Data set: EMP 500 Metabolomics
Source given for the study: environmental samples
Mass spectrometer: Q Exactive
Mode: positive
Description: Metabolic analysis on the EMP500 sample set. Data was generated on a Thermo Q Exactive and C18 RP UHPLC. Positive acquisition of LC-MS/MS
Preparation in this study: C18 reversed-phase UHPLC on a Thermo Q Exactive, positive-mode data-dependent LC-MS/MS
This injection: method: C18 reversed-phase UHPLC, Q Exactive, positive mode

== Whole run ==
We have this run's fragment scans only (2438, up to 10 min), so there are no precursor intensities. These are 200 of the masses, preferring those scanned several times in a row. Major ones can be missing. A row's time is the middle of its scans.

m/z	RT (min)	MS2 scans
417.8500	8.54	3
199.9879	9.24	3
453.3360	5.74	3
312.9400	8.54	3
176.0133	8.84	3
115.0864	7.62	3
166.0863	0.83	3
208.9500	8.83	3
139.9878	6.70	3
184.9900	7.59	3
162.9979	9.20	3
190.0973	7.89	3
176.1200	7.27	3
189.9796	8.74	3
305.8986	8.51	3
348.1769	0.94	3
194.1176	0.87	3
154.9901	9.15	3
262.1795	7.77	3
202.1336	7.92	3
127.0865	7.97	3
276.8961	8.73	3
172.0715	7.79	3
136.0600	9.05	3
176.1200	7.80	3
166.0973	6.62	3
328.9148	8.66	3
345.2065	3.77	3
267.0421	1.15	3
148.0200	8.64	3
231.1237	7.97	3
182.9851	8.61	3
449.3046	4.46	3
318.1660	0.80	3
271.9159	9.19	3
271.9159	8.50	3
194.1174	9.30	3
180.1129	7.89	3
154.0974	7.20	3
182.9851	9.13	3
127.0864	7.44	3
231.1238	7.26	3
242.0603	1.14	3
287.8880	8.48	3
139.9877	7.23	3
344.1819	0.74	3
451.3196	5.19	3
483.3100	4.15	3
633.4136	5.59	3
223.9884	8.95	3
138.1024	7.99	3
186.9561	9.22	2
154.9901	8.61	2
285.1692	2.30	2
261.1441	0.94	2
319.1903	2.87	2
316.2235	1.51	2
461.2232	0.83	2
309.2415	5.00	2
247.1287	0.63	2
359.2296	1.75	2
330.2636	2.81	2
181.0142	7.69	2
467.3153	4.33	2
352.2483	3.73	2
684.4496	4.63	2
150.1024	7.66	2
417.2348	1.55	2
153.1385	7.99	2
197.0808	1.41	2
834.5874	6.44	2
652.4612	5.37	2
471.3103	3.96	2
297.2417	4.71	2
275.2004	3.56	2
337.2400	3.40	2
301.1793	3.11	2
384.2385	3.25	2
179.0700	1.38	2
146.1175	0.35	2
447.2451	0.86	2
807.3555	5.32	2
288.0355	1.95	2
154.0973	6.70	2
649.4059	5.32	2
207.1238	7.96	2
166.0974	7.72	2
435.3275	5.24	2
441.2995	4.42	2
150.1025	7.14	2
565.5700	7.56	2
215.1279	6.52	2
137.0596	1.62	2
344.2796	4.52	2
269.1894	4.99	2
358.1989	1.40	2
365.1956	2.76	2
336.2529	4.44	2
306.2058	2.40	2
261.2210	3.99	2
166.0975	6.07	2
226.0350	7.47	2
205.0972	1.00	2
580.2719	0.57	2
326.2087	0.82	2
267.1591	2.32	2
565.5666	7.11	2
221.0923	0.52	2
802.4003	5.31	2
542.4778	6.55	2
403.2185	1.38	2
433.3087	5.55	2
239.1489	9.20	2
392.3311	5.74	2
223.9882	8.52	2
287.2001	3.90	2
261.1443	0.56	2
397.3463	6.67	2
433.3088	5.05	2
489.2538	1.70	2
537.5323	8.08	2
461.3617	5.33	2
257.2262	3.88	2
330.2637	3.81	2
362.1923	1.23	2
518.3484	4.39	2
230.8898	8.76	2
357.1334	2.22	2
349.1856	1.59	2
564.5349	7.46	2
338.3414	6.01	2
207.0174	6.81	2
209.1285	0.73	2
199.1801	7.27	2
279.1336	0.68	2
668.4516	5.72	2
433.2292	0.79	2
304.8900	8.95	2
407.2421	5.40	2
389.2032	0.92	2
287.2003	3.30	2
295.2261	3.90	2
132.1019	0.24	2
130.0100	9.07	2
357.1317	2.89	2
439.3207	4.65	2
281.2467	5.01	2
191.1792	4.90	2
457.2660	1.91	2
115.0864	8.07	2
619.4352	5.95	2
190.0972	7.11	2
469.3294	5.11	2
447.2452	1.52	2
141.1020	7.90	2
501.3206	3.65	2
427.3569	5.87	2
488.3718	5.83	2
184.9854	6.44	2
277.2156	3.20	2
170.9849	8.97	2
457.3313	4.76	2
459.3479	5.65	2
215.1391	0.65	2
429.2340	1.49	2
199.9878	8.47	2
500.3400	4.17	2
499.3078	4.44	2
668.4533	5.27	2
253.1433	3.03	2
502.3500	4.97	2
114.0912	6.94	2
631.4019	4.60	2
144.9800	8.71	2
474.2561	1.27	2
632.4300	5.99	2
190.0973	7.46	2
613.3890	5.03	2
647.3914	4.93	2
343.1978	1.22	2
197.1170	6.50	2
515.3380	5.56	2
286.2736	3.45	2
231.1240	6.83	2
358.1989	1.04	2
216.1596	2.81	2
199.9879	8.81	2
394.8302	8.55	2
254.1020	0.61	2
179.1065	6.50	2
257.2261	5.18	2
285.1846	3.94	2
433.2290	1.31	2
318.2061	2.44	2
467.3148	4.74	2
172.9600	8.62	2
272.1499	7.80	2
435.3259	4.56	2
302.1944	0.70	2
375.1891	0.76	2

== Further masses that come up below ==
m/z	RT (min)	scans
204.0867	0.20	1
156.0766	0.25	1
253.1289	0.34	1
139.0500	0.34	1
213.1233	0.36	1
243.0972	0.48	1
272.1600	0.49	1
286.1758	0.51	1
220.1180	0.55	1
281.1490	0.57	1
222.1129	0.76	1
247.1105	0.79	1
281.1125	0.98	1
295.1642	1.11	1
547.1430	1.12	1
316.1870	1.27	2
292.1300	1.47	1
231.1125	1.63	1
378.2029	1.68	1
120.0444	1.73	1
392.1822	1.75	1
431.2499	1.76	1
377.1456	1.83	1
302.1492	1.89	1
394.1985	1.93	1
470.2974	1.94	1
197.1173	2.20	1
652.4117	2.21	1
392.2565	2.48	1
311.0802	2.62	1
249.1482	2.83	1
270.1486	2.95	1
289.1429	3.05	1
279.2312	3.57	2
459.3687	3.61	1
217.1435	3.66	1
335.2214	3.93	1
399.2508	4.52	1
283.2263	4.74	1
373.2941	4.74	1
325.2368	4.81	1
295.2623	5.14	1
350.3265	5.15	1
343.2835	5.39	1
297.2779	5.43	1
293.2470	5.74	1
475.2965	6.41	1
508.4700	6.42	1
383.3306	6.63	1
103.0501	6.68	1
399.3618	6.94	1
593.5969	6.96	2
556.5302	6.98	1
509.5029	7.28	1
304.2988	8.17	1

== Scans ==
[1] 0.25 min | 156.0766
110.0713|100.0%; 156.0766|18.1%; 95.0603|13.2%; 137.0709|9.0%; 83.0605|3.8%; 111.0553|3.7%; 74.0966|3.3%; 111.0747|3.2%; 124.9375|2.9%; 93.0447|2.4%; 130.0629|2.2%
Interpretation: [M+H]+ of C6H9N3O2, probably histidine, NC(Cc1c[nH]cn1)C(=O)O. Likely class: Carboxylic acids and derivatives.
Candidates for C6H9N3O2 [M+H]+, with the chance of each:
  histidine, NC(Cc1c[nH]cn1)C(=O)O: 72%
  not listed: 28%
Annotated peaks:
  95.0603 C5H7N2+ loss of CH3NO2
  110.0713 C5H8N3+ histidine immonium
  156.0766 C6H10N3O2+ (precursor)

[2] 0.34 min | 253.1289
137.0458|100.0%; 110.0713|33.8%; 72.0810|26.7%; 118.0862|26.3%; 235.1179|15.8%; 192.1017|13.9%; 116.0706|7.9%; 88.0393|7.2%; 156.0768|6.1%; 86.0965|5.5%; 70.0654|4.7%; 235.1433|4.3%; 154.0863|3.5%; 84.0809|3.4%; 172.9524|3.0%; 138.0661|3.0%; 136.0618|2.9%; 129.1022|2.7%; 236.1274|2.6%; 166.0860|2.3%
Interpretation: Tentatively Histidylproline, NC(Cc1c[nH]cn1)C(=O)N1CCCC1C(=O)O or a related isomer (C11H16N4O3, [M+H]+). Likely class: Carboxylic acids and derivatives.
Annotated peaks:
  70.0654 C4H8N+
  72.0810 C4H10N+
  86.0965 C5H12N+
  88.0393 C3H6NO2+
  110.0713 C5H8N3+
  116.0706 C5H10NO2+
  118.0862 C5H12NO2+
  137.0458 C5H5N4O+
  156.0768 C6H10N3O2+ loss of C5H7NO
  235.1179 C11H15N4O2+ loss of H2O

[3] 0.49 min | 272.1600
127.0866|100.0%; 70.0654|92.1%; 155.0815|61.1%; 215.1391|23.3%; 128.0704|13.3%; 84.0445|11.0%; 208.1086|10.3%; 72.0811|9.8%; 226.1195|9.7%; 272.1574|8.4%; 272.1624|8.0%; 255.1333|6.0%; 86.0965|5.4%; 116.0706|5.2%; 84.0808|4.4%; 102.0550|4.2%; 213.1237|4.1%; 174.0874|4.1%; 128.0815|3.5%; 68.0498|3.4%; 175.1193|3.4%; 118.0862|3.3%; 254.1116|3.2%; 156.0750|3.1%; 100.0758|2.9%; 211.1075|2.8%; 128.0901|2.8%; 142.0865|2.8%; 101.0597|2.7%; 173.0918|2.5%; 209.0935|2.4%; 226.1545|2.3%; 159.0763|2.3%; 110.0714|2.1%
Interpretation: Tentatively Gly-Pro-Val, CC(C)C(NC(=O)C1CCCN1C(=O)CN)C(=O)O or a related isomer (C12H21N3O4, [M+H]+). Likely class: Polypeptides.
Annotated peaks:
  70.0654 C4H8N+
  72.0811 C4H10N+
  84.0445 C4H6NO+
  84.0808 C5H10N+
  86.0965 C5H12N+
  102.0550 C4H8NO2+
  116.0706 C5H10NO2+
  127.0866 C6H11N2O+
  128.0704 C6H10NO2+
  155.0815 C7H11N2O2+
  174.0874 C6H12N3O3+ loss of C6H10O
  208.1086 C10H14N3O2+
  213.1237 C10H17N2O3+ loss of C2H5NO
  215.1391 C10H19N2O3+ loss of C2H3NO
  226.1195 C10H16N3O3+ loss of C2H6O
  255.1333 C12H19N2O4+ loss of NH3
  272.1574 C12H22N3O4+ (precursor)
  272.1624 C12H22N3O4+ (precursor)

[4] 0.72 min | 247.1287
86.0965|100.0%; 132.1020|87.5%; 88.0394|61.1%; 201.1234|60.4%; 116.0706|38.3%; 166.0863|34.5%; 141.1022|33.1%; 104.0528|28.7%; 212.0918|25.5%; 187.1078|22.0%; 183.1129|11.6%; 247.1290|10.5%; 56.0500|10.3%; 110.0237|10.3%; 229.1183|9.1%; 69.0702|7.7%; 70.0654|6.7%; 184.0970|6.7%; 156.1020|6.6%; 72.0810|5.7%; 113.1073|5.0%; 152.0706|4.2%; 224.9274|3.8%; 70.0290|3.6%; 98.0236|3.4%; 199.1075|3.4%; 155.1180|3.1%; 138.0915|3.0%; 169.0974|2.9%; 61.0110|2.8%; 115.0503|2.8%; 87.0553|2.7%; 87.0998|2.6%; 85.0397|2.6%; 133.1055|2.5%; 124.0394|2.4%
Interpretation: C10H18N2O5, seen as [M+H]+. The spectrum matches aspartylleucine, CC(C)CC(NC(=O)C(N)CC(=O)O)C(=O)O (MSI level 2). Stereochemistry is not determined. Belongs to Carboxylic acids and derivatives.
Annotated peaks:
  56.0500 C3H6N+
  69.0702 C5H9+
  70.0290 C3H4NO+
  70.0654 C4H8N+
  72.0810 C4H10N+
  85.0397 C3H5N2O+
  86.0965 C5H12N+
  87.0553 C3H7N2O+
  88.0394 C3H6NO2+
  98.0236 C4H4NO2+
  110.0237 C5H4NO2+
  113.1073 C6H13N2+
  115.0503 C4H7N2O2+
  116.0706 C5H10NO2+
  124.0394 C6H6NO2+
  132.1020 C6H14NO2+
  141.1022 C7H13N2O+
  152.0706 C8H10NO2+
  155.1180 C8H15N2O+ loss of C2H4O4
  156.1020 C8H14NO2+ loss of C2H5NO3
  166.0863 C9H12NO2+
  169.0974 C8H13N2O2+ loss of C2H6O3
  183.1129 C9H15N2O2+ loss of CH2O2 + H2O
  184.0970 C9H14NO3+ loss of CH5NO2
  187.1078 C8H15N2O3+ loss of C2H4O2
  201.1234 C9H17N2O3+ loss of CH2O2
  212.0918 C10H14NO4+ loss of H2O + NH3
  229.1183 C10H17N2O4+ loss of H2O
  247.1290 C10H19N2O5+ (precursor)

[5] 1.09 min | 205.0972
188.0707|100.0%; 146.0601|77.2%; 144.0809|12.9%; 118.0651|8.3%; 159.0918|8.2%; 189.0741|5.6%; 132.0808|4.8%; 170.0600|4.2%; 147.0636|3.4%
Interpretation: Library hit: Tryptophan; C11H12N2O2; [M+H]+; NC(Cc1c[nH]c2ccccc12)C(=O)O. Ambiguous: O=C(O)CNCc1c[nH]c2ccccc12 fits too. Compound class: Indoles and derivatives.
Annotated peaks:
  118.0651 C8H8N+ loss of C3H5NO2
  132.0808 C9H10N+ loss of C2H3NO2
  144.0809 C10H10N+ loss of CH3NO2
  146.0601 C9H8NO+ loss of C2H5NO
  159.0918 C10H11N2+ loss of CH2O2
  170.0600 C11H8NO+ loss of H2O + NH3
  188.0707 C11H10NO2+ loss of NH3

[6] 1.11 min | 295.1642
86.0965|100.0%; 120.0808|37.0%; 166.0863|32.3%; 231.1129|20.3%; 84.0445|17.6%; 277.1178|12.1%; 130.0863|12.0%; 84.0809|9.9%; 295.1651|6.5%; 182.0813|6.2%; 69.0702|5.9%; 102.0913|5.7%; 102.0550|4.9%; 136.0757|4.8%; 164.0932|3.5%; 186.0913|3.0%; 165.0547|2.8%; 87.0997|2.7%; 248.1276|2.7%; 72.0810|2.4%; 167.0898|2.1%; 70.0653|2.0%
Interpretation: Tentatively H-Leu-Tyr-OH, CC(C)CC(N)C(=O)NC(Cc1ccc(O)cc1)C(=O)O or a related isomer (C15H22N2O4, [M+H]+). Likely class: Carboxylic acids and derivatives.
Annotated peaks:
  69.0702 C5H9+
  84.0445 C4H6NO+
  84.0809 C5H10N+
  86.0965 C5H12N+
  102.0550 C4H8NO2+
  102.0913 C5H12NO+
  120.0808 C8H10N+
  130.0863 C6H12NO2+
  136.0757 C8H10NO+
  166.0863 C9H12NO2+
  182.0813 C9H12NO3+
  231.1129 C13H15N2O2+
  295.1651 C15H23N2O4+ (precursor)

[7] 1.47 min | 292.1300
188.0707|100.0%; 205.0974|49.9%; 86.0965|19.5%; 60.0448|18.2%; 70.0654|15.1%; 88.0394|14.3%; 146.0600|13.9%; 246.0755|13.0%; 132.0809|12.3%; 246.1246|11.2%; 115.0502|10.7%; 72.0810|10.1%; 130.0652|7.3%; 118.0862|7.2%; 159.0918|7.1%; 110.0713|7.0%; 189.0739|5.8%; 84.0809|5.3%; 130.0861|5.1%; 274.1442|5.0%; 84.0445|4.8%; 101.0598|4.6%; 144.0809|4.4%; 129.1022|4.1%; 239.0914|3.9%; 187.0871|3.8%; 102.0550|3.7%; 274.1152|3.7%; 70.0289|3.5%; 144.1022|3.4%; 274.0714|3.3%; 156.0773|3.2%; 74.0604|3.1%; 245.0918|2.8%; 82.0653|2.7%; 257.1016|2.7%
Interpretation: [M+H]+ of C14H17N3O4; probably NC(CO)C(=O)NC(Cc1c[nH]c2ccccc12)C(=O)O or a near isomer. Likely class: Carboxylic acids and derivatives.
Annotated peaks:
  60.0448 C2H6NO+
  70.0654 C4H8N+
  72.0810 C4H10N+
  84.0445 C4H6NO+
  84.0809 C5H10N+
  86.0965 C5H12N+
  88.0394 C3H6NO2+
  101.0598 C5H9O2+
  110.0713 C5H8N3+
  115.0502 C4H7N2O2+
  118.0862 C5H12NO2+
  129.1022 C6H13N2O+
  130.0652 C9H8N+
  130.0861 C6H12NO2+
  132.0809 C9H10N+
  144.0809 C10H10N+
  146.0600 C9H8NO+
  159.0918 C10H11N2+
  188.0707 C11H10NO2+
  205.0974 C11H13N2O2+ loss of C3H5NO2
  246.0755 C13H12NO4+ loss of CH6N2
  246.1246 C13H16N3O2+ loss of CH2O2

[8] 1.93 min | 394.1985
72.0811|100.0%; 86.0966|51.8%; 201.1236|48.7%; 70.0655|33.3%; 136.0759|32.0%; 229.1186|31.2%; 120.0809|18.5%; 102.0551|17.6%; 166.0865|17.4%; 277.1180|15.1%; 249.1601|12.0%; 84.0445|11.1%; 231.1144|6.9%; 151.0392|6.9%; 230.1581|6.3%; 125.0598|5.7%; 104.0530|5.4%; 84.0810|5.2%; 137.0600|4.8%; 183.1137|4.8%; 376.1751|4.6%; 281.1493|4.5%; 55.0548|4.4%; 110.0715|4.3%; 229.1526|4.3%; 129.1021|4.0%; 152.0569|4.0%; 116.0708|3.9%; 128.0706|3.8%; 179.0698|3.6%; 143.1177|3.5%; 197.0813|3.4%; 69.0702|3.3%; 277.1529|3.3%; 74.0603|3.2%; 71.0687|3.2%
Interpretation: Tentatively Glu-Val-Phe, CC(C)C(NC(=O)C(N)CCC(=O)O)C(=O)NC(Cc1ccccc1)C(=O)O or a related isomer (C19H27N3O6, [M+H]+).
Annotated peaks:
  55.0548 C4H7+
  70.0655 C4H8N+
  72.0811 C4H10N+
  84.0445 C4H6NO+
  84.0810 C5H10N+
  86.0966 C5H12N+
  102.0551 C4H8NO2+
  110.0715 C5H8N3+
  120.0809 C8H10N+
  125.0598 C7H9O2+
  129.1021 C6H13N2O+
  136.0759 C8H10NO+
  137.0600 C8H9O2+
  151.0392 C8H7O3+
  166.0865 C9H12NO2+
  183.1137 C9H15N2O2+
  201.1236 C9H17N2O3+
  229.1186 C10H17N2O4+
  249.1601 C14H21N2O2+
  277.1180 C14H17N2O4+
  281.1493 C14H21N2O4+

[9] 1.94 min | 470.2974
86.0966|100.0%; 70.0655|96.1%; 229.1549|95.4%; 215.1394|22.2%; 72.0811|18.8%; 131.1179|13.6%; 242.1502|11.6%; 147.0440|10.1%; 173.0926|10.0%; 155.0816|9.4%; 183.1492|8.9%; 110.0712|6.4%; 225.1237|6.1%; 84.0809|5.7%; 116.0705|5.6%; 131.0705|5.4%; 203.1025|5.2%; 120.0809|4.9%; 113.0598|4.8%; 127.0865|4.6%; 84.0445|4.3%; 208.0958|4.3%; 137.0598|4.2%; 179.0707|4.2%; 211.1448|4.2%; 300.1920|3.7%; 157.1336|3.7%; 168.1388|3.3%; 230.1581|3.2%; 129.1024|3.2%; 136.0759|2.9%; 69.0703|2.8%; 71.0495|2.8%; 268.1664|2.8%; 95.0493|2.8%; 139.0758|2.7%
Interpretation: Tentatively CCC(C)C(NC(=O)C1CCCN1C(=O)C(CCC(N)=O)NC(=O)C(N)CC(C)C)C(=O)O or a related isomer (C22H39N5O6, [M+H]+).
Annotated peaks:
  70.0655 C4H8N+
  72.0811 C4H10N+
  84.0445 C4H6NO+
  84.0809 C5H10N+
  86.0966 C5H12N+
  110.0712 C5H8N3+
  113.0598 C6H9O2+
  116.0705 C5H10NO2+
  120.0809 C8H10N+
  127.0865 C6H11N2O+
  131.0705 C6H11O3+
  131.1179 C6H15N2O+
  137.0598 C8H9O2+
  147.0440 C9H7O2+
  155.0816 C7H11N2O2+
  173.0926 C7H13N2O3+
  179.0707 C10H11O3+
  183.1492 C10H19N2O+
  203.1025 C8H15N2O4+
  211.1448 C11H19N2O2+
  215.1394 C10H19N2O3+
  225.1237 C11H17N2O3+
  229.1549 C11H21N2O3+
  242.1502 C11H20N3O3+

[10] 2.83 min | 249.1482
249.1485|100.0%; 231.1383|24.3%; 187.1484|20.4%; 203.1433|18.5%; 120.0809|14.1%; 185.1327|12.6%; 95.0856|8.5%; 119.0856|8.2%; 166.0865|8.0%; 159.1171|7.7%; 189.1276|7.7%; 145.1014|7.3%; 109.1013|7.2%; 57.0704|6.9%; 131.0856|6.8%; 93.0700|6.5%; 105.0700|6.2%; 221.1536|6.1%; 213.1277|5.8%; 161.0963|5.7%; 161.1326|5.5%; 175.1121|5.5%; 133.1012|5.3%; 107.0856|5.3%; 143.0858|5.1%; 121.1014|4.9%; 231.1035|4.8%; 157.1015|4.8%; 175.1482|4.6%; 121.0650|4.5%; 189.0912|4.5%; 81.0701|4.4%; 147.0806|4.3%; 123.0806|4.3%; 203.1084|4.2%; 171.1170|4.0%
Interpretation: [M+H]+ of C15H20O3. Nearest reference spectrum parthenolide, C=C1C(=O)OC2C1CCC(C)=CCCC1(C)OC21; the fit is partial, so an isomer is as likely. The isomer Damsin (C=C1C(=O)OC2C1CCC(C)C1CCC(=O)C12C) fits about as well. Compound class: Prenol lipids.
Annotated peaks:
  81.0701 C6H9+
  93.0700 C7H9+
  95.0856 C7H11+
  105.0700 C8H9+
  107.0856 C8H11+
  109.1013 C8H13+
  119.0856 C9H11+
  121.0650 C8H9O+
  123.0806 C8H11O+
  131.0856 C10H11+
  143.0858 C11H11+
  147.0806 C10H11O+
  157.1015 C12H13+ loss of C3H8O3
  161.0963 C11H13O+ loss of C4H8O2
  161.1326 C12H17+ loss of C3H4O3
  171.1170 C13H15+ loss of C2H6O3
  175.1121 C12H15O+ loss of C3H6O2
  175.1482 C13H19+ loss of C2H2O3
  185.1327 C14H17+ loss of CH2O2 + H2O
  187.1484 C14H19+ loss of CH2O3
  189.0912 C12H13O2+ loss of C3H8O
  189.1276 C13H17O+ loss of C2H4O2
  203.1433 C14H19O+ loss of CH2O2
  213.1277 C15H17O+ loss of 2 H2O
  231.1383 C15H19O2+ loss of H2O
  249.1485 C15H21O3+ (precursor)

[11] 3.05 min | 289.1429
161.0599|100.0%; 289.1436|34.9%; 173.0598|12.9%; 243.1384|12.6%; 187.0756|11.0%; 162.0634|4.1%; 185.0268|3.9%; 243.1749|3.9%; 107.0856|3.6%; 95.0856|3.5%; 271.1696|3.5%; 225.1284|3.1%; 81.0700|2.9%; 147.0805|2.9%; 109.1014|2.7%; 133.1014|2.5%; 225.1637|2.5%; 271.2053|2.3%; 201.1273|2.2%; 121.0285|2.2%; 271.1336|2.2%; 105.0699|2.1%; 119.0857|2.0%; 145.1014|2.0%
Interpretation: Tentatively CC1(C(=O)O)CCCC2(C)c3ccc(O)cc3C(=O)CC12 (C17H20O4, [M+H]+). Likely class: Prenol lipids.
Candidates for C17H20O4 [M+H]+, with the chance of each:
  CC1(C(=O)O)CCCC2(C)c3ccc(O)cc3C(=O)CC12: 63%
  CC1(C(=O)O)CCCC2(C)c3cc(O)ccc3C(=O)CC12 (in silico): 3%
  not listed: 34%
Annotated peaks:
  161.0599 C10H9O2+
  173.0598 C11H9O2+
  187.0756 C12H11O2+
  243.1384 C16H19O2+ loss of CH2O2
  289.1436 C17H21O4+ (precursor)

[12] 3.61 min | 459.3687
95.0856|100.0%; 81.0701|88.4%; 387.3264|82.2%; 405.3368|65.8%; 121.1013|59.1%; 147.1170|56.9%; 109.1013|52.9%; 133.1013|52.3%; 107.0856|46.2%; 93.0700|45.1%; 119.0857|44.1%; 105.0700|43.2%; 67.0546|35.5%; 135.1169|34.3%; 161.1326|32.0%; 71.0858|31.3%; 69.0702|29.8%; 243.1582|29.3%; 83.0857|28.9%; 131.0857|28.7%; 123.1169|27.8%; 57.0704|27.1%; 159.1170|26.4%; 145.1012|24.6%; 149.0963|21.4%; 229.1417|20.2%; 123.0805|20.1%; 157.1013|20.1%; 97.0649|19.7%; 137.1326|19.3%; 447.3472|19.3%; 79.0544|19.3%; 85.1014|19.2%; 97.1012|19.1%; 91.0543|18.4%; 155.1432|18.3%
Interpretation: A weak lead: FA 26:1;O4, C26H50O6, [M+H]+.
Annotated peaks:
  57.0704 C4H9+
  67.0546 C5H7+
  69.0702 C5H9+
  71.0858 C5H11+
  79.0544 C6H7+
  81.0701 C6H9+
  83.0857 C6H11+
  85.1014 C6H13+
  91.0543 C7H7+
  93.0700 C7H9+
  95.0856 C7H11+
  97.0649 C6H9O+
  97.1012 C7H13+
  105.0700 C8H9+
  107.0856 C8H11+
  109.1013 C8H13+
  119.0857 C9H11+
  123.0805 C8H11O+
  123.1169 C9H15+
  131.0857 C10H11+
  137.1326 C10H17+
  149.0963 C10H13O+
  155.1432 C10H19O+
  157.1013 C12H13+
  161.1326 C12H17+
  243.1582 C13H23O4+
  387.3264 C26H43O2+
  405.3368 C26H45O3+ loss of 3 H2O

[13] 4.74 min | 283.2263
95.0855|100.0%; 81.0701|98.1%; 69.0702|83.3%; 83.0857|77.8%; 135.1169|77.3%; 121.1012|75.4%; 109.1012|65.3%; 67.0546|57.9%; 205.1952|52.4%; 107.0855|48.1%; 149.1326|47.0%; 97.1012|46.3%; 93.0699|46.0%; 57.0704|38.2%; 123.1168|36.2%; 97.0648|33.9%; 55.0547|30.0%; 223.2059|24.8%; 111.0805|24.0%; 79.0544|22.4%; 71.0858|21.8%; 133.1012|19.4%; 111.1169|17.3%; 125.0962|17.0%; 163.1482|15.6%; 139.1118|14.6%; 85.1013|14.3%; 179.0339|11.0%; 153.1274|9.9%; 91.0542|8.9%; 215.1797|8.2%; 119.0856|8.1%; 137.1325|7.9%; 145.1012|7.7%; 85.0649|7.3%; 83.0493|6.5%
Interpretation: A weak lead: MG 14:1, C17H32O4, [M+H-H2O]+.
Annotated peaks:
  55.0547 C4H7+
  57.0704 C4H9+
  67.0546 C5H7+
  69.0702 C5H9+
  71.0858 C5H11+
  79.0544 C6H7+
  81.0701 C6H9+
  83.0493 C5H7O+
  83.0857 C6H11+
  85.0649 C5H9O+
  85.1013 C6H13+
  91.0542 C7H7+
  93.0699 C7H9+
  95.0855 C7H11+
  97.0648 C6H9O+
  97.1012 C7H13+
  107.0855 C8H11+
  109.1012 C8H13+
  111.0805 C7H11O+
  111.1169 C8H15+
  119.0856 C9H11+
  123.1168 C9H15+
  125.0962 C8H13O+
  137.1325 C10H17+
  139.1118 C9H15O+
  149.1326 C11H17+
  153.1274 C10H17O+
  163.1482 C12H19+
  205.1952 C15H25+ loss of C2H6O3
  215.1797 C16H23+
  223.2059 C15H27O+ loss of C2H4O2

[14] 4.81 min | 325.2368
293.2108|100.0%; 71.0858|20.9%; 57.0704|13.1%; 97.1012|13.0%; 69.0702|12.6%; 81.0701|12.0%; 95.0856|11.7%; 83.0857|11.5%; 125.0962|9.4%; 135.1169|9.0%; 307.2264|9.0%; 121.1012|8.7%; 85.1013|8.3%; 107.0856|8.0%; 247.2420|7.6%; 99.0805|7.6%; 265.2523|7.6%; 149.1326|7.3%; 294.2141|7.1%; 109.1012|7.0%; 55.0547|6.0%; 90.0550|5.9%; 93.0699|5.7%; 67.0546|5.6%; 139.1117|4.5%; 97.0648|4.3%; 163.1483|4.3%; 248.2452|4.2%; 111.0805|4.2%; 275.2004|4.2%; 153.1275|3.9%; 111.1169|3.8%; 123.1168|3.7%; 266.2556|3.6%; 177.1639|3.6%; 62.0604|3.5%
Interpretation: A weak lead: FA 18:3;O2 methyl ester, C19H32O4, [M+H]+.
Annotated peaks:
  55.0547 C4H7+
  57.0704 C4H9+
  67.0546 C5H7+
  69.0702 C5H9+
  71.0858 C5H11+
  81.0701 C6H9+
  83.0857 C6H11+
  85.1013 C6H13+
  93.0699 C7H9+
  95.0856 C7H11+
  97.0648 C6H9O+
  97.1012 C7H13+
  99.0805 C6H11O+
  107.0856 C8H11+
  109.1012 C8H13+
  111.0805 C7H11O+
  125.0962 C8H13O+
  139.1117 C9H15O+
  149.1326 C11H17+
  163.1483 C12H19+
  247.2420 C18H31+ loss of CH2O4
  275.2004 C18H27O2+
  293.2108 C18H29O3+ loss of CH4O
  307.2264 C19H31O3+ loss of H2O

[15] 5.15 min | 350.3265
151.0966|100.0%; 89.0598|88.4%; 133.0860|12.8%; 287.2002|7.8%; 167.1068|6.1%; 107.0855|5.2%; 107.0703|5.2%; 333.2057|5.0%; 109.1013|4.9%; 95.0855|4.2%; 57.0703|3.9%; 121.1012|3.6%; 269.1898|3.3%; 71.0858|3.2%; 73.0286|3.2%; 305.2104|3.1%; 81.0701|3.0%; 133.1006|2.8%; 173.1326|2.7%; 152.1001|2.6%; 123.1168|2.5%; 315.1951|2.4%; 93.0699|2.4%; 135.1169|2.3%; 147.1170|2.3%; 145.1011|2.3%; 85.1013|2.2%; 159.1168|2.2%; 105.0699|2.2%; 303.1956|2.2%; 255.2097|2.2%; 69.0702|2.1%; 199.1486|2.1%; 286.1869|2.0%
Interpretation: Tentatively 2-[2-(2-tridecoxyethoxy)ethoxy]ethanol, CCCCCCCCCCCCCOCCOCCOCCO or a related isomer (C19H40O4, [M+NH4]+). Likely class: Organooxygen compounds.
Annotated peaks:
  95.0855 C7H11+
  107.0703 C4H11O3+
  107.0855 C8H11+
  109.1013 C8H13+
  151.0966 C6H15O4+

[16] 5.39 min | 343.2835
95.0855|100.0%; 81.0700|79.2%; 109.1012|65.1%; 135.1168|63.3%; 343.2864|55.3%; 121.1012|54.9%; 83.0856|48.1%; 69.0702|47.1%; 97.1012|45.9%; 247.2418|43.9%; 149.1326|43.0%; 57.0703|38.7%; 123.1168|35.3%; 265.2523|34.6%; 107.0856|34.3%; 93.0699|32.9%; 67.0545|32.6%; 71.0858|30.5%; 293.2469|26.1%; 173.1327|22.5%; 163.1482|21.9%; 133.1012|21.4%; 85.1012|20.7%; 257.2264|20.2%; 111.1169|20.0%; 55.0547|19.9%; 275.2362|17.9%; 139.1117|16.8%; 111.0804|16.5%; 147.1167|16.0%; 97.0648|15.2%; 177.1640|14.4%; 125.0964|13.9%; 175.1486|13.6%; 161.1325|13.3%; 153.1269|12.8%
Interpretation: Tentatively Eicosanedioic acid, O=C(O)CCCCCCCCCCCCCCCCCCC(=O)O or a related isomer (C20H38O4, [M+H]+).
Candidates for C20H38O4 [M+H]+, with the chance of each:
  Eicosanedioic acid, O=C(O)CCCCCCCCCCCCCCCCCCC(=O)O: 24%
  not listed: 76%
Annotated peaks:
  55.0547 C4H7+
  57.0703 C4H9+
  67.0545 C5H7+
  69.0702 C5H9+
  71.0858 C5H11+
  81.0700 C6H9+
  83.0856 C6H11+
  85.1012 C6H13+
  93.0699 C7H9+
  95.0855 C7H11+
  97.0648 C6H9O+
  97.1012 C7H13+
  107.0856 C8H11+
  109.1012 C8H13+
  111.0804 C7H11O+
  111.1169 C8H15+
  123.1168 C9H15+
  125.0964 C8H13O+
  139.1117 C9H15O+
  149.1326 C11H17+
  153.1269 C10H17O+
  161.1325 C12H17+
  163.1482 C12H19+
  173.1327 C13H17+
  175.1486 C13H19+
  177.1640 C13H21+
  247.2418 C18H31+
  257.2264 C19H29+
  265.2523 C18H33O+ loss of C2H6O3
  275.2362 C19H31O+
  293.2469 C19H33O2+
  343.2864 C20H39O4+ (precursor)

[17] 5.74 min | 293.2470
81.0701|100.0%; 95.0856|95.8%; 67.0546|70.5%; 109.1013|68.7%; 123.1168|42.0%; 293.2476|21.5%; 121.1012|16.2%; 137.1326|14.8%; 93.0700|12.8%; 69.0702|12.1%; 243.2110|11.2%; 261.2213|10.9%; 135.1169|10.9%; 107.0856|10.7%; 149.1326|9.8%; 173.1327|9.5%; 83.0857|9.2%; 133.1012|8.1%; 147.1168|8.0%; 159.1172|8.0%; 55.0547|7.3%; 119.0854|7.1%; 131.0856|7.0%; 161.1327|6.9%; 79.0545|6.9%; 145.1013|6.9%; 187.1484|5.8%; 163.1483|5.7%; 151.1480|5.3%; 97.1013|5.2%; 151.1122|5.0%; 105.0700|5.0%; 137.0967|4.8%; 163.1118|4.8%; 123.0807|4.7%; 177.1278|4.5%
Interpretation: A weak lead: FA 18:3 methyl ester, C19H32O2, [M+H]+.
Annotated peaks:
  55.0547 C4H7+
  67.0546 C5H7+
  69.0702 C5H9+
  79.0545 C6H7+
  81.0701 C6H9+
  83.0857 C6H11+
  93.0700 C7H9+
  95.0856 C7H11+
  97.1013 C7H13+
  105.0700 C8H9+
  107.0856 C8H11+
  109.1013 C8H13+
  119.0854 C9H11+
  123.0807 C8H11O+
  123.1168 C9H15+
  131.0856 C10H11+
  137.0967 C9H13O+
  137.1326 C10H17+
  149.1326 C11H17+
  151.1122 C10H15O+
  151.1480 C11H19+
  161.1327 C12H17+
  163.1118 C11H15O+
  163.1483 C12H19+
  177.1278 C12H17O+
  243.2110 C18H27+
  261.2213 C18H29O+ loss of CH4O
  293.2476 C19H33O2+ (precursor)

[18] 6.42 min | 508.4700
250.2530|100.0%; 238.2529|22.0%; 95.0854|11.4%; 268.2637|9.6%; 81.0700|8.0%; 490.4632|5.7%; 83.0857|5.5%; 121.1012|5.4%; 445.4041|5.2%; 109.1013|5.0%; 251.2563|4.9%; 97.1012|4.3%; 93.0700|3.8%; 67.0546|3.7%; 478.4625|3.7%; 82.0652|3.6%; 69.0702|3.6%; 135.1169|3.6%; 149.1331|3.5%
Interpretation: Lipid Cer 32:2;O2 (C32H61NO3, [M+H]+); chains and positions are not fixed.
Annotated peaks:
  81.0700 C6H9+
  83.0857 C6H11+
  95.0854 C7H11+
  97.1012 C7H13+
  109.1013 C8H13+
  238.2529 C16H32N+
  250.2530 C17H32N+
  268.2637 C17H34NO+
  445.4041 C30H53O2+
  490.4632 C32H60NO2+ loss of H2O

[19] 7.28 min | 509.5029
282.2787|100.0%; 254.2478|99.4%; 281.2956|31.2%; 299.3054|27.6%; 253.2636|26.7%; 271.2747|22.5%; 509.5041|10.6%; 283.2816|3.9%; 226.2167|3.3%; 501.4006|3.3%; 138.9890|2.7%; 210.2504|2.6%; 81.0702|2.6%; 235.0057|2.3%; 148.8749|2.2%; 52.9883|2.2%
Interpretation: [M+H]+ of C32H64N2O2; probably N-[2-(tetradecanoylamino)ethyl]hexadecanamide, CCCCCCCCCCCCCCCC(=O)NCCNC(=O)CCCCCCCCCCCCC or a near isomer. Likely class: Fatty Acyls.
Annotated peaks:
  253.2636 C16H33N2+
  254.2478 C16H32NO+
  271.2747 C16H35N2O+
  281.2956 C18H37N2+
  282.2787 C18H36NO+
  299.3054 C18H39N2O+
  509.5041 C32H65N2O2+ (precursor)

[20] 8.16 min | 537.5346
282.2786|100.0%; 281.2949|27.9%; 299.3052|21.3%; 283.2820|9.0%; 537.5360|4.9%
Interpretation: Tentatively N-[2-(hexadecanoylamino)ethyl]hexadecanamide, CCCCCCCCCCCCCCCC(=O)NCCNC(=O)CCCCCCCCCCCCCCC or a related isomer (C34H68N2O2, [M+H]+). Likely class: Fatty Acyls.
Annotated peaks:
  281.2949 C18H37N2+
  282.2786 C18H36NO+
  299.3052 C18H39N2O+
  537.5360 C34H69N2O2+ (precursor)

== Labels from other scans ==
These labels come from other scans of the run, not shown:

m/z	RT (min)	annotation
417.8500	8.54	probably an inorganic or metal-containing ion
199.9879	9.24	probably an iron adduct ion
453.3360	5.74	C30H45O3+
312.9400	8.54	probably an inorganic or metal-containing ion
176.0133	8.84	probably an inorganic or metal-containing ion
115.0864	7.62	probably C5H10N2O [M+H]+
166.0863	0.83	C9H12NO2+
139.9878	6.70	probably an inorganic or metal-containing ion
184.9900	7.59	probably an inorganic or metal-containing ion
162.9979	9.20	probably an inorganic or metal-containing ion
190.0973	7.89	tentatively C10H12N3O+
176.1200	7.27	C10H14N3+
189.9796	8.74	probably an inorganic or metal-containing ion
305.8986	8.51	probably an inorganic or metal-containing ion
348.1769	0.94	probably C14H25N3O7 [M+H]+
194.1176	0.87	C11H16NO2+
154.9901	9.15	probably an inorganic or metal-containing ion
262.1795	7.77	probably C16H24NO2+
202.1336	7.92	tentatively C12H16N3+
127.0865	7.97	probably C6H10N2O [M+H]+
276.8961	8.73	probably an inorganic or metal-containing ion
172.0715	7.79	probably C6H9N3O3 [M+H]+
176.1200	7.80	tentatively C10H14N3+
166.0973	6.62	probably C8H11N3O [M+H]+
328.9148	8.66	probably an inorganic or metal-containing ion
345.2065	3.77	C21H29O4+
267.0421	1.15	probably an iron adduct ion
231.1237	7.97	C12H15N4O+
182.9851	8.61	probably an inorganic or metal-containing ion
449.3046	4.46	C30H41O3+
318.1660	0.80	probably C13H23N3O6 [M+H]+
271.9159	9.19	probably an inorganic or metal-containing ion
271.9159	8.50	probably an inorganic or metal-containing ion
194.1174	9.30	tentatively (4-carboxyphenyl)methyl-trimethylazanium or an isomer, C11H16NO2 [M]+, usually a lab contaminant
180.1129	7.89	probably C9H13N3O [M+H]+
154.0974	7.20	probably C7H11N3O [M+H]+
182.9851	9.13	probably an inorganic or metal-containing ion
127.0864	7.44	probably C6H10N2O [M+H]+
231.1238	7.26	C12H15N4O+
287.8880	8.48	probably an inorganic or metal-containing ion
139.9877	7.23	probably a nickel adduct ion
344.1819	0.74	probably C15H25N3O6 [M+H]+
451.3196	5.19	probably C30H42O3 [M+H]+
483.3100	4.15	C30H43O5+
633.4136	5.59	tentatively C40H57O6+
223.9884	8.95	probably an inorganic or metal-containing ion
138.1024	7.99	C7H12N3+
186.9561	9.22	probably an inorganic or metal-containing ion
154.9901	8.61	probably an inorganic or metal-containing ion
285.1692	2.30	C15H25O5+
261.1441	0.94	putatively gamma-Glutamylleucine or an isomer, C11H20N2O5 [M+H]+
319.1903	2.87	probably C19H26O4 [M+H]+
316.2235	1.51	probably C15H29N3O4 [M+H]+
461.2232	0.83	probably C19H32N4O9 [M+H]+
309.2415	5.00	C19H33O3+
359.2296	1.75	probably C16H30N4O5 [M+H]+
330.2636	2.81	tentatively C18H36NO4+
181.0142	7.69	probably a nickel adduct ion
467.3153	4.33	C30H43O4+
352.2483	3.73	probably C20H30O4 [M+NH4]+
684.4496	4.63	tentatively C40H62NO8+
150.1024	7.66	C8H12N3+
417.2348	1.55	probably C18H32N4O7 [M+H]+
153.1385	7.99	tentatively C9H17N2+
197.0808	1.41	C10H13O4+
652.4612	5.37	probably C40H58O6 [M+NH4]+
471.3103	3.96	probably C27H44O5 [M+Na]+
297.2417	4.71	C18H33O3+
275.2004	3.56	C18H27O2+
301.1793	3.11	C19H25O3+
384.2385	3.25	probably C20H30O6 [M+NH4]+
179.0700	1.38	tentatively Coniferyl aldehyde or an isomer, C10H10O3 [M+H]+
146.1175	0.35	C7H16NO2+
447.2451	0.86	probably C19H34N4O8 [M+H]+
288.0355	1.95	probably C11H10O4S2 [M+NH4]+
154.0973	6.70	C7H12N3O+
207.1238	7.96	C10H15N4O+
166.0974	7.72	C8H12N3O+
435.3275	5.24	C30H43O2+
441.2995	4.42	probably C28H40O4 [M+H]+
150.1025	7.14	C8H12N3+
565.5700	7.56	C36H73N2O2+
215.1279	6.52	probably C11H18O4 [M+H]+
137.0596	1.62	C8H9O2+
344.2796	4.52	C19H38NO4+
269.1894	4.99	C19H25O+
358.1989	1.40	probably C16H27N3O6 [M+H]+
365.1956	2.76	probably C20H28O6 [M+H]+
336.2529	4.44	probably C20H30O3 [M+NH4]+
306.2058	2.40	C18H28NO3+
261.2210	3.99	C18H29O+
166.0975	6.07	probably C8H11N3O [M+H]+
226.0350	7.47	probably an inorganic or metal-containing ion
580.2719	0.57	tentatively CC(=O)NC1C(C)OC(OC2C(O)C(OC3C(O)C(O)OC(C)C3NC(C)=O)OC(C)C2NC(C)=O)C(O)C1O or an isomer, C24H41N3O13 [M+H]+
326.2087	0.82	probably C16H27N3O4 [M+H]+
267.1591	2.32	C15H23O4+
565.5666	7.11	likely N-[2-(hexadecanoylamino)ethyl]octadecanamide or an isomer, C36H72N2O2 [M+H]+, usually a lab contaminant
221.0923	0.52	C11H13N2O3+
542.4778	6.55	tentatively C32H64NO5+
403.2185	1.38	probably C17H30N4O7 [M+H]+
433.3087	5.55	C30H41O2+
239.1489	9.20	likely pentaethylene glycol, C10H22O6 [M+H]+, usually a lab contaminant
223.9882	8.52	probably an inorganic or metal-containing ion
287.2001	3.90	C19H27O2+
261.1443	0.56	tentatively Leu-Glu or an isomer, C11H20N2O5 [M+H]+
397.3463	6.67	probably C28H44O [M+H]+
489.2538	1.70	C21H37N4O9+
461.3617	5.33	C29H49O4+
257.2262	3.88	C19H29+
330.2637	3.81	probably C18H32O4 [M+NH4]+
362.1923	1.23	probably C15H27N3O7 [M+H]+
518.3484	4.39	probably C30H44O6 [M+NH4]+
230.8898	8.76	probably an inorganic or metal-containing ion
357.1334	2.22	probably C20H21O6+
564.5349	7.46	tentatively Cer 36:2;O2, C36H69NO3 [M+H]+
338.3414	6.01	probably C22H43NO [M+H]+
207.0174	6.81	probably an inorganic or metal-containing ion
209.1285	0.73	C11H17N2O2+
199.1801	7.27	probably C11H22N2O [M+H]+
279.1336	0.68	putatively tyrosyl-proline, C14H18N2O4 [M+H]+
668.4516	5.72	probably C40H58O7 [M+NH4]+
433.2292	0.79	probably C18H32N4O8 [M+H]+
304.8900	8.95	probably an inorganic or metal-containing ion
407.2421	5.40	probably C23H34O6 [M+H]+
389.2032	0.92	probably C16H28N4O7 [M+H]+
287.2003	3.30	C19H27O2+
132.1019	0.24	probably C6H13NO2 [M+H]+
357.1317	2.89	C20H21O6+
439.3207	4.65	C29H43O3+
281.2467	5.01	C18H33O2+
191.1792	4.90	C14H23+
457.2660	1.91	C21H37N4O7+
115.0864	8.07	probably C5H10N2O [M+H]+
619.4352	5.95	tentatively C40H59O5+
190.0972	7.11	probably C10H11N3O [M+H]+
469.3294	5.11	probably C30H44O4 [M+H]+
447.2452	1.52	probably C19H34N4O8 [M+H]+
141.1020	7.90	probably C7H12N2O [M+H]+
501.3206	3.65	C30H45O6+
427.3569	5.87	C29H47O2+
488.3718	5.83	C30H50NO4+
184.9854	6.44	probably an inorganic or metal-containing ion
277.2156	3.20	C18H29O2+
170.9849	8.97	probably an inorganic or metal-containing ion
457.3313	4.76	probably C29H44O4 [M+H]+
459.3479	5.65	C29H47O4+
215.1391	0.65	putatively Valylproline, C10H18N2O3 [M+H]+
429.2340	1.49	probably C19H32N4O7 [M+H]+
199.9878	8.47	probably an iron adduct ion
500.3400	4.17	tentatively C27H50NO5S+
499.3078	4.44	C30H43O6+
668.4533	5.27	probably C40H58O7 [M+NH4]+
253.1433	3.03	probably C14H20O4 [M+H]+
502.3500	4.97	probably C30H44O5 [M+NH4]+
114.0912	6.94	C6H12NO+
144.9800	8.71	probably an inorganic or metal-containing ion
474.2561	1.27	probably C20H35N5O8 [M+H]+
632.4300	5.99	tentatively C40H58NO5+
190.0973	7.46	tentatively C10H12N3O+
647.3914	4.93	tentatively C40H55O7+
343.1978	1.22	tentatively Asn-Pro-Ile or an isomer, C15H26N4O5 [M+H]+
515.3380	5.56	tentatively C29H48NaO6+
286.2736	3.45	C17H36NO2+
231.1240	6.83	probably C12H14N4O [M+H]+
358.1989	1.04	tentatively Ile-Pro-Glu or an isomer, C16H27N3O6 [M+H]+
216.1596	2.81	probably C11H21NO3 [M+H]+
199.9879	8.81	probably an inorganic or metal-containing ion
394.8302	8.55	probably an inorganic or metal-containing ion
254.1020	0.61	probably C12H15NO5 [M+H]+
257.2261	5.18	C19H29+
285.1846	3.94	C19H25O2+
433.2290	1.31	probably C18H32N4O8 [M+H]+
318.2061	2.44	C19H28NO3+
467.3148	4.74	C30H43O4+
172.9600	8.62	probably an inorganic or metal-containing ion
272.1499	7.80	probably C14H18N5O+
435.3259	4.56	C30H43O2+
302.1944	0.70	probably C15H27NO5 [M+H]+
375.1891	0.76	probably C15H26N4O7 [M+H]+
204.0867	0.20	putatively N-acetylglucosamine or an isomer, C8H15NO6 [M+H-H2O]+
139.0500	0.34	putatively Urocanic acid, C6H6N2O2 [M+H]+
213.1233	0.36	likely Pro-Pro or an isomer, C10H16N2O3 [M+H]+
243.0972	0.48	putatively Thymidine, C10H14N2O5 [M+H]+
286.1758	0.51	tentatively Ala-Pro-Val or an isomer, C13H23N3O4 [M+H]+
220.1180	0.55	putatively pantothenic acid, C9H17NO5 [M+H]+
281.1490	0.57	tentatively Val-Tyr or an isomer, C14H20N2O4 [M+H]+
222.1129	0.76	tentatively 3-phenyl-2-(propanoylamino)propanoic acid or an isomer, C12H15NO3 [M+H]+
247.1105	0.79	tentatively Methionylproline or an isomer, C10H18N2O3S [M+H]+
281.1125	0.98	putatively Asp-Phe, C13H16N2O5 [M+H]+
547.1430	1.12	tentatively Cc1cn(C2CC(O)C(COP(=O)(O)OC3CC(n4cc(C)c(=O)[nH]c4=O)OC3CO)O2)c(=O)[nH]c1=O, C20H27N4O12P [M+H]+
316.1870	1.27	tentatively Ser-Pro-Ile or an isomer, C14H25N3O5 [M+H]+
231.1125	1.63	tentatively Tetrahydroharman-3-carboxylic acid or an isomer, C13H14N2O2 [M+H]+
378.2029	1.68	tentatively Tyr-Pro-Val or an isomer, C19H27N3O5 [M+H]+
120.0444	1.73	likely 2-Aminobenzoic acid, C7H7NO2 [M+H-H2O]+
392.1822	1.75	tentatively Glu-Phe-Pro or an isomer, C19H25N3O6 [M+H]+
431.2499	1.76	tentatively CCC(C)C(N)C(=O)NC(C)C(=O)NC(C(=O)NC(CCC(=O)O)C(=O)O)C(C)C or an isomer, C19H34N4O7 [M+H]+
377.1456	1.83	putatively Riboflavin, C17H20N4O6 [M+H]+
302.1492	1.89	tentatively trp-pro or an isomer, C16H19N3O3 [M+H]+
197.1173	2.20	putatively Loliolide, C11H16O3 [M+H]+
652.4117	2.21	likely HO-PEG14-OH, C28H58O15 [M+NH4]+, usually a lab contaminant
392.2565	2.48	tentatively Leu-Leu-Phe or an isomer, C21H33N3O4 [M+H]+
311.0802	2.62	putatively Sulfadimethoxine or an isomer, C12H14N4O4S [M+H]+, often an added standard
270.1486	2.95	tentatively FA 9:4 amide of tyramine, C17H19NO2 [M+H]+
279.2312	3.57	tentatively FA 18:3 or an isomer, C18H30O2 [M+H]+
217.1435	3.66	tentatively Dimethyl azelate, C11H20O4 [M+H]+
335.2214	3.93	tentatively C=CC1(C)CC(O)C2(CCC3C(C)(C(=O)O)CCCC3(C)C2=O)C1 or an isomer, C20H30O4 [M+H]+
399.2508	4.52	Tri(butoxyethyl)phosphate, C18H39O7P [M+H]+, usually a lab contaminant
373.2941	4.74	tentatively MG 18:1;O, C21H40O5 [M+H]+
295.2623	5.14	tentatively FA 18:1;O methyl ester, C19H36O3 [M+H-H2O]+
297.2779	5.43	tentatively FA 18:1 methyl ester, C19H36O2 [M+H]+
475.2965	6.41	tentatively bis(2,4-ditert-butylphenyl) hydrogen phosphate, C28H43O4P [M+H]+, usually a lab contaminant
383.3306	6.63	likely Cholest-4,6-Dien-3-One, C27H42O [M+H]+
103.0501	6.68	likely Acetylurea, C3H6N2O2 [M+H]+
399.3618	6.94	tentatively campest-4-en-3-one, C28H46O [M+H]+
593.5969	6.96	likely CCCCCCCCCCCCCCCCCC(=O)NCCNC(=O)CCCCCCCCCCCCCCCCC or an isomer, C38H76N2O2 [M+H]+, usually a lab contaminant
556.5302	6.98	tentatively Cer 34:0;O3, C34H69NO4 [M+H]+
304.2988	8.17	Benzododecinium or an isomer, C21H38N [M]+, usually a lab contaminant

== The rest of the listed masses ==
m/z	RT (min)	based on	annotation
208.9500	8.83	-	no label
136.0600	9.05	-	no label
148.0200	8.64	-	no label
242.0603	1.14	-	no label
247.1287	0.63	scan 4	putatively aspartylleucine or an isomer, C10H18N2O5 [M+H]+
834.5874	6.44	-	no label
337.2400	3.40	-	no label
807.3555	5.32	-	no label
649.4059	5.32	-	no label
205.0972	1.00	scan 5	putatively Tryptophan or an isomer, C11H12N2O2 [M+H]+
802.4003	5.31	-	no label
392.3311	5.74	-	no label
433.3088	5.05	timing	probably [M+H-2H2O]+ of the molecule that gives 469.3294 (C30H44O4)
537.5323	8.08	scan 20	tentatively N-[2-(hexadecanoylamino)ethyl]hexadecanamide or an isomer, C34H68N2O2 [M+H]+, usually a lab contaminant
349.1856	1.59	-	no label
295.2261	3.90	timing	probably [M+H-H2O]+ of the molecule that gives 330.2637 (C18H32O4)
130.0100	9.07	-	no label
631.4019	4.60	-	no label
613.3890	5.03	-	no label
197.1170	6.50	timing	probably [M+H-H2O]+ of the molecule that gives 215.1279 (C11H18O4)
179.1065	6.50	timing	probably [M+H-2H2O]+ of the molecule that gives 215.1279 (C11H18O4)
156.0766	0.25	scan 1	likely histidine, C6H9N3O2 [M+H]+
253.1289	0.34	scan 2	tentatively Histidylproline or an isomer, C11H16N4O3 [M+H]+
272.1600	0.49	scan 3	tentatively Gly-Pro-Val or an isomer, C12H21N3O4 [M+H]+
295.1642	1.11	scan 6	tentatively H-Leu-Tyr-OH or an isomer, C15H22N2O4 [M+H]+
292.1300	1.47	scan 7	likely NC(CO)C(=O)NC(Cc1c[nH]c2ccccc12)C(=O)O or an isomer, C14H17N3O4 [M+H]+
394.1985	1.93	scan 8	tentatively Glu-Val-Phe or an isomer, C19H27N3O6 [M+H]+
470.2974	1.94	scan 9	tentatively CCC(C)C(NC(=O)C1CCCN1C(=O)C(CCC(N)=O)NC(=O)C(N)CC(C)C)C(=O)O or an isomer, C22H39N5O6 [M+H]+
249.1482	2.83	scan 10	tentatively parthenolide or an isomer, C15H20O3 [M+H]+
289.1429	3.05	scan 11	tentatively CC1(C(=O)O)CCCC2(C)c3ccc(O)cc3C(=O)CC12, C17H20O4 [M+H]+
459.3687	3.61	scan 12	tentatively FA 26:1;O4, C26H50O6 [M+H]+
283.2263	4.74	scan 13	tentatively MG 14:1, C17H32O4 [M+H-H2O]+
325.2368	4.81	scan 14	tentatively FA 18:3;O2 methyl ester, C19H32O4 [M+H]+
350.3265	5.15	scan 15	tentatively 2-[2-(2-tridecoxyethoxy)ethoxy]ethanol or an isomer, C19H40O4 [M+NH4]+, usually a lab contaminant
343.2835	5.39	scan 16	tentatively Eicosanedioic acid or an isomer, C20H38O4 [M+H]+
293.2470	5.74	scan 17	tentatively FA 18:3 methyl ester, C19H32O2 [M+H]+
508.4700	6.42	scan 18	Cer 32:2;O2, C32H61NO3 [M+H]+
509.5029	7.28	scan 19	likely N-[2-(tetradecanoylamino)ethyl]hexadecanamide or an isomer, C32H64N2O2 [M+H]+, usually a lab contaminant

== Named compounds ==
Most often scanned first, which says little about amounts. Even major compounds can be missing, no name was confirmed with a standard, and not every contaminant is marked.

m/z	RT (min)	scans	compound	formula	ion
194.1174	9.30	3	tentatively (4-carboxyphenyl)methyl-trimethylazanium or an isomer, usually a lab contaminant	C11H16NO2	[M]+
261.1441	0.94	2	putatively gamma-Glutamylleucine or an isomer	C11H20N2O5	[M+H]+
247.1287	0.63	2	putatively aspartylleucine or an isomer	C10H18N2O5	[M+H]+
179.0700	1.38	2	tentatively Coniferyl aldehyde or an isomer	C10H10O3	[M+H]+
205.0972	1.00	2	putatively Tryptophan or an isomer	C11H12N2O2	[M+H]+
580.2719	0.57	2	tentatively CC(=O)NC1C(C)OC(OC2C(O)C(OC3C(O)C(O)OC(C)C3NC(C)=O)OC(C)C2NC(C)=O)C(O)C1O or an isomer	C24H41N3O13	[M+H]+
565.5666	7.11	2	likely N-[2-(hexadecanoylamino)ethyl]octadecanamide or an isomer, usually a lab contaminant	C36H72N2O2	[M+H]+
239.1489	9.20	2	likely pentaethylene glycol, usually a lab contaminant	C10H22O6	[M+H]+
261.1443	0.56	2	tentatively Leu-Glu or an isomer	C11H20N2O5	[M+H]+
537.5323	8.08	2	tentatively N-[2-(hexadecanoylamino)ethyl]hexadecanamide or an isomer, usually a lab contaminant	C34H68N2O2	[M+H]+
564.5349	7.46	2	tentatively Cer 36:2;O2	C36H69NO3	[M+H]+
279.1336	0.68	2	putatively tyrosyl-proline	C14H18N2O4	[M+H]+
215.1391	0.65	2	putatively Valylproline	C10H18N2O3	[M+H]+
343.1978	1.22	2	tentatively Asn-Pro-Ile or an isomer	C15H26N4O5	[M+H]+
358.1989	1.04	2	tentatively Ile-Pro-Glu or an isomer	C16H27N3O6	[M+H]+
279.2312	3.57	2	tentatively FA 18:3 or an isomer	C18H30O2	[M+H]+
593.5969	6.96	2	likely CCCCCCCCCCCCCCCCCC(=O)NCCNC(=O)CCCCCCCCCCCCCCCCC or an isomer, usually a lab contaminant	C38H76N2O2	[M+H]+
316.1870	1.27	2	tentatively Ser-Pro-Ile or an isomer	C14H25N3O5	[M+H]+
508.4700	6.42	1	Cer 32:2;O2	C32H61NO3	[M+H]+
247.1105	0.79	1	tentatively Methionylproline or an isomer	C10H18N2O3S	[M+H]+
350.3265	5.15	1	tentatively 2-[2-(2-tridecoxyethoxy)ethoxy]ethanol or an isomer, usually a lab contaminant	C19H40O4	[M+NH4]+
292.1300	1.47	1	likely NC(CO)C(=O)NC(Cc1c[nH]c2ccccc12)C(=O)O or an isomer	C14H17N3O4	[M+H]+
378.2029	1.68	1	tentatively Tyr-Pro-Val or an isomer	C19H27N3O5	[M+H]+
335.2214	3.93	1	tentatively C=CC1(C)CC(O)C2(CCC3C(C)(C(=O)O)CCCC3(C)C2=O)C1 or an isomer	C20H30O4	[M+H]+
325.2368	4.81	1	tentatively FA 18:3;O2 methyl ester	C19H32O4	[M+H]+
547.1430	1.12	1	tentatively Cc1cn(C2CC(O)C(COP(=O)(O)OC3CC(n4cc(C)c(=O)[nH]c4=O)OC3CO)O2)c(=O)[nH]c1=O	C20H27N4O12P	[M+H]+
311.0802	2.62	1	putatively Sulfadimethoxine or an isomer, often an added standard	C12H14N4O4S	[M+H]+
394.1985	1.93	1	tentatively Glu-Val-Phe or an isomer	C19H27N3O6	[M+H]+
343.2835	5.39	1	tentatively Eicosanedioic acid or an isomer	C20H38O4	[M+H]+
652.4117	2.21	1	likely HO-PEG14-OH, usually a lab contaminant	C28H58O15	[M+NH4]+
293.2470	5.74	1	tentatively FA 18:3 methyl ester	C19H32O2	[M+H]+
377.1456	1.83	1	putatively Riboflavin	C17H20N4O6	[M+H]+
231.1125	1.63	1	tentatively Tetrahydroharman-3-carboxylic acid or an isomer	C13H14N2O2	[M+H]+
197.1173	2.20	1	putatively Loliolide	C11H16O3	[M+H]+
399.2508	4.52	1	Tri(butoxyethyl)phosphate, usually a lab contaminant	C18H39O7P	[M+H]+
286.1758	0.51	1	tentatively Ala-Pro-Val or an isomer	C13H23N3O4	[M+H]+
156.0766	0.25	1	likely histidine	C6H9N3O2	[M+H]+
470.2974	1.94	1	tentatively CCC(C)C(NC(=O)C1CCCN1C(=O)C(CCC(N)=O)NC(=O)C(N)CC(C)C)C(=O)O or an isomer	C22H39N5O6	[M+H]+
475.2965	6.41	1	tentatively bis(2,4-ditert-butylphenyl) hydrogen phosphate, usually a lab contaminant	C28H43O4P	[M+H]+
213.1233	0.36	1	likely Pro-Pro or an isomer	C10H16N2O3	[M+H]+
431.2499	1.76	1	tentatively CCC(C)C(N)C(=O)NC(C)C(=O)NC(C(=O)NC(CCC(=O)O)C(=O)O)C(C)C or an isomer	C19H34N4O7	[M+H]+
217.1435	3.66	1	tentatively Dimethyl azelate	C11H20O4	[M+H]+
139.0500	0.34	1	putatively Urocanic acid	C6H6N2O2	[M+H]+
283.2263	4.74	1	tentatively MG 14:1	C17H32O4	[M+H-H2O]+
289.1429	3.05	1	tentatively CC1(C(=O)O)CCCC2(C)c3ccc(O)cc3C(=O)CC12	C17H20O4	[M+H]+
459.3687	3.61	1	tentatively FA 26:1;O4	C26H50O6	[M+H]+
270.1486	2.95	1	tentatively FA 9:4 amide of tyramine	C17H19NO2	[M+H]+
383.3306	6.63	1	likely Cholest-4,6-Dien-3-One	C27H42O	[M+H]+
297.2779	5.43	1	tentatively FA 18:1 methyl ester	C19H36O2	[M+H]+
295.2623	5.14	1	tentatively FA 18:1;O methyl ester	C19H36O3	[M+H-H2O]+
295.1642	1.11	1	tentatively H-Leu-Tyr-OH or an isomer	C15H22N2O4	[M+H]+
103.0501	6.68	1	likely Acetylurea	C3H6N2O2	[M+H]+
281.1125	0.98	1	putatively Asp-Phe	C13H16N2O5	[M+H]+
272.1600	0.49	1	tentatively Gly-Pro-Val or an isomer	C12H21N3O4	[M+H]+
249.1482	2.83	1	tentatively parthenolide or an isomer	C15H20O3	[M+H]+
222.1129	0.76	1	tentatively 3-phenyl-2-(propanoylamino)propanoic acid or an isomer	C12H15NO3	[M+H]+
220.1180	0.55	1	putatively pantothenic acid	C9H17NO5	[M+H]+
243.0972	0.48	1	putatively Thymidine	C10H14N2O5	[M+H]+
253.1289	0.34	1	tentatively Histidylproline or an isomer	C11H16N4O3	[M+H]+
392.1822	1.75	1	tentatively Glu-Phe-Pro or an isomer	C19H25N3O6	[M+H]+
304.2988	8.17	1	Benzododecinium or an isomer, usually a lab contaminant	C21H38N	[M]+
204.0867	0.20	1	putatively N-acetylglucosamine or an isomer	C8H15NO6	[M+H-H2O]+
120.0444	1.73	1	likely 2-Aminobenzoic acid	C7H7NO2	[M+H-H2O]+
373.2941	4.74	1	tentatively MG 18:1;O	C21H40O5	[M+H]+
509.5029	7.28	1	likely N-[2-(tetradecanoylamino)ethyl]hexadecanamide or an isomer, usually a lab contaminant	C32H64N2O2	[M+H]+
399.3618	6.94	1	tentatively campest-4-en-3-one	C28H46O	[M+H]+
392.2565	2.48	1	tentatively Leu-Leu-Phe or an isomer	C21H33N3O4	[M+H]+
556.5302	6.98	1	tentatively Cer 34:0;O3	C34H69NO4	[M+H]+
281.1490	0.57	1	tentatively Val-Tyr or an isomer	C14H20N2O4	[M+H]+
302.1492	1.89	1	tentatively trp-pro or an isomer	C16H19N3O3	[M+H]+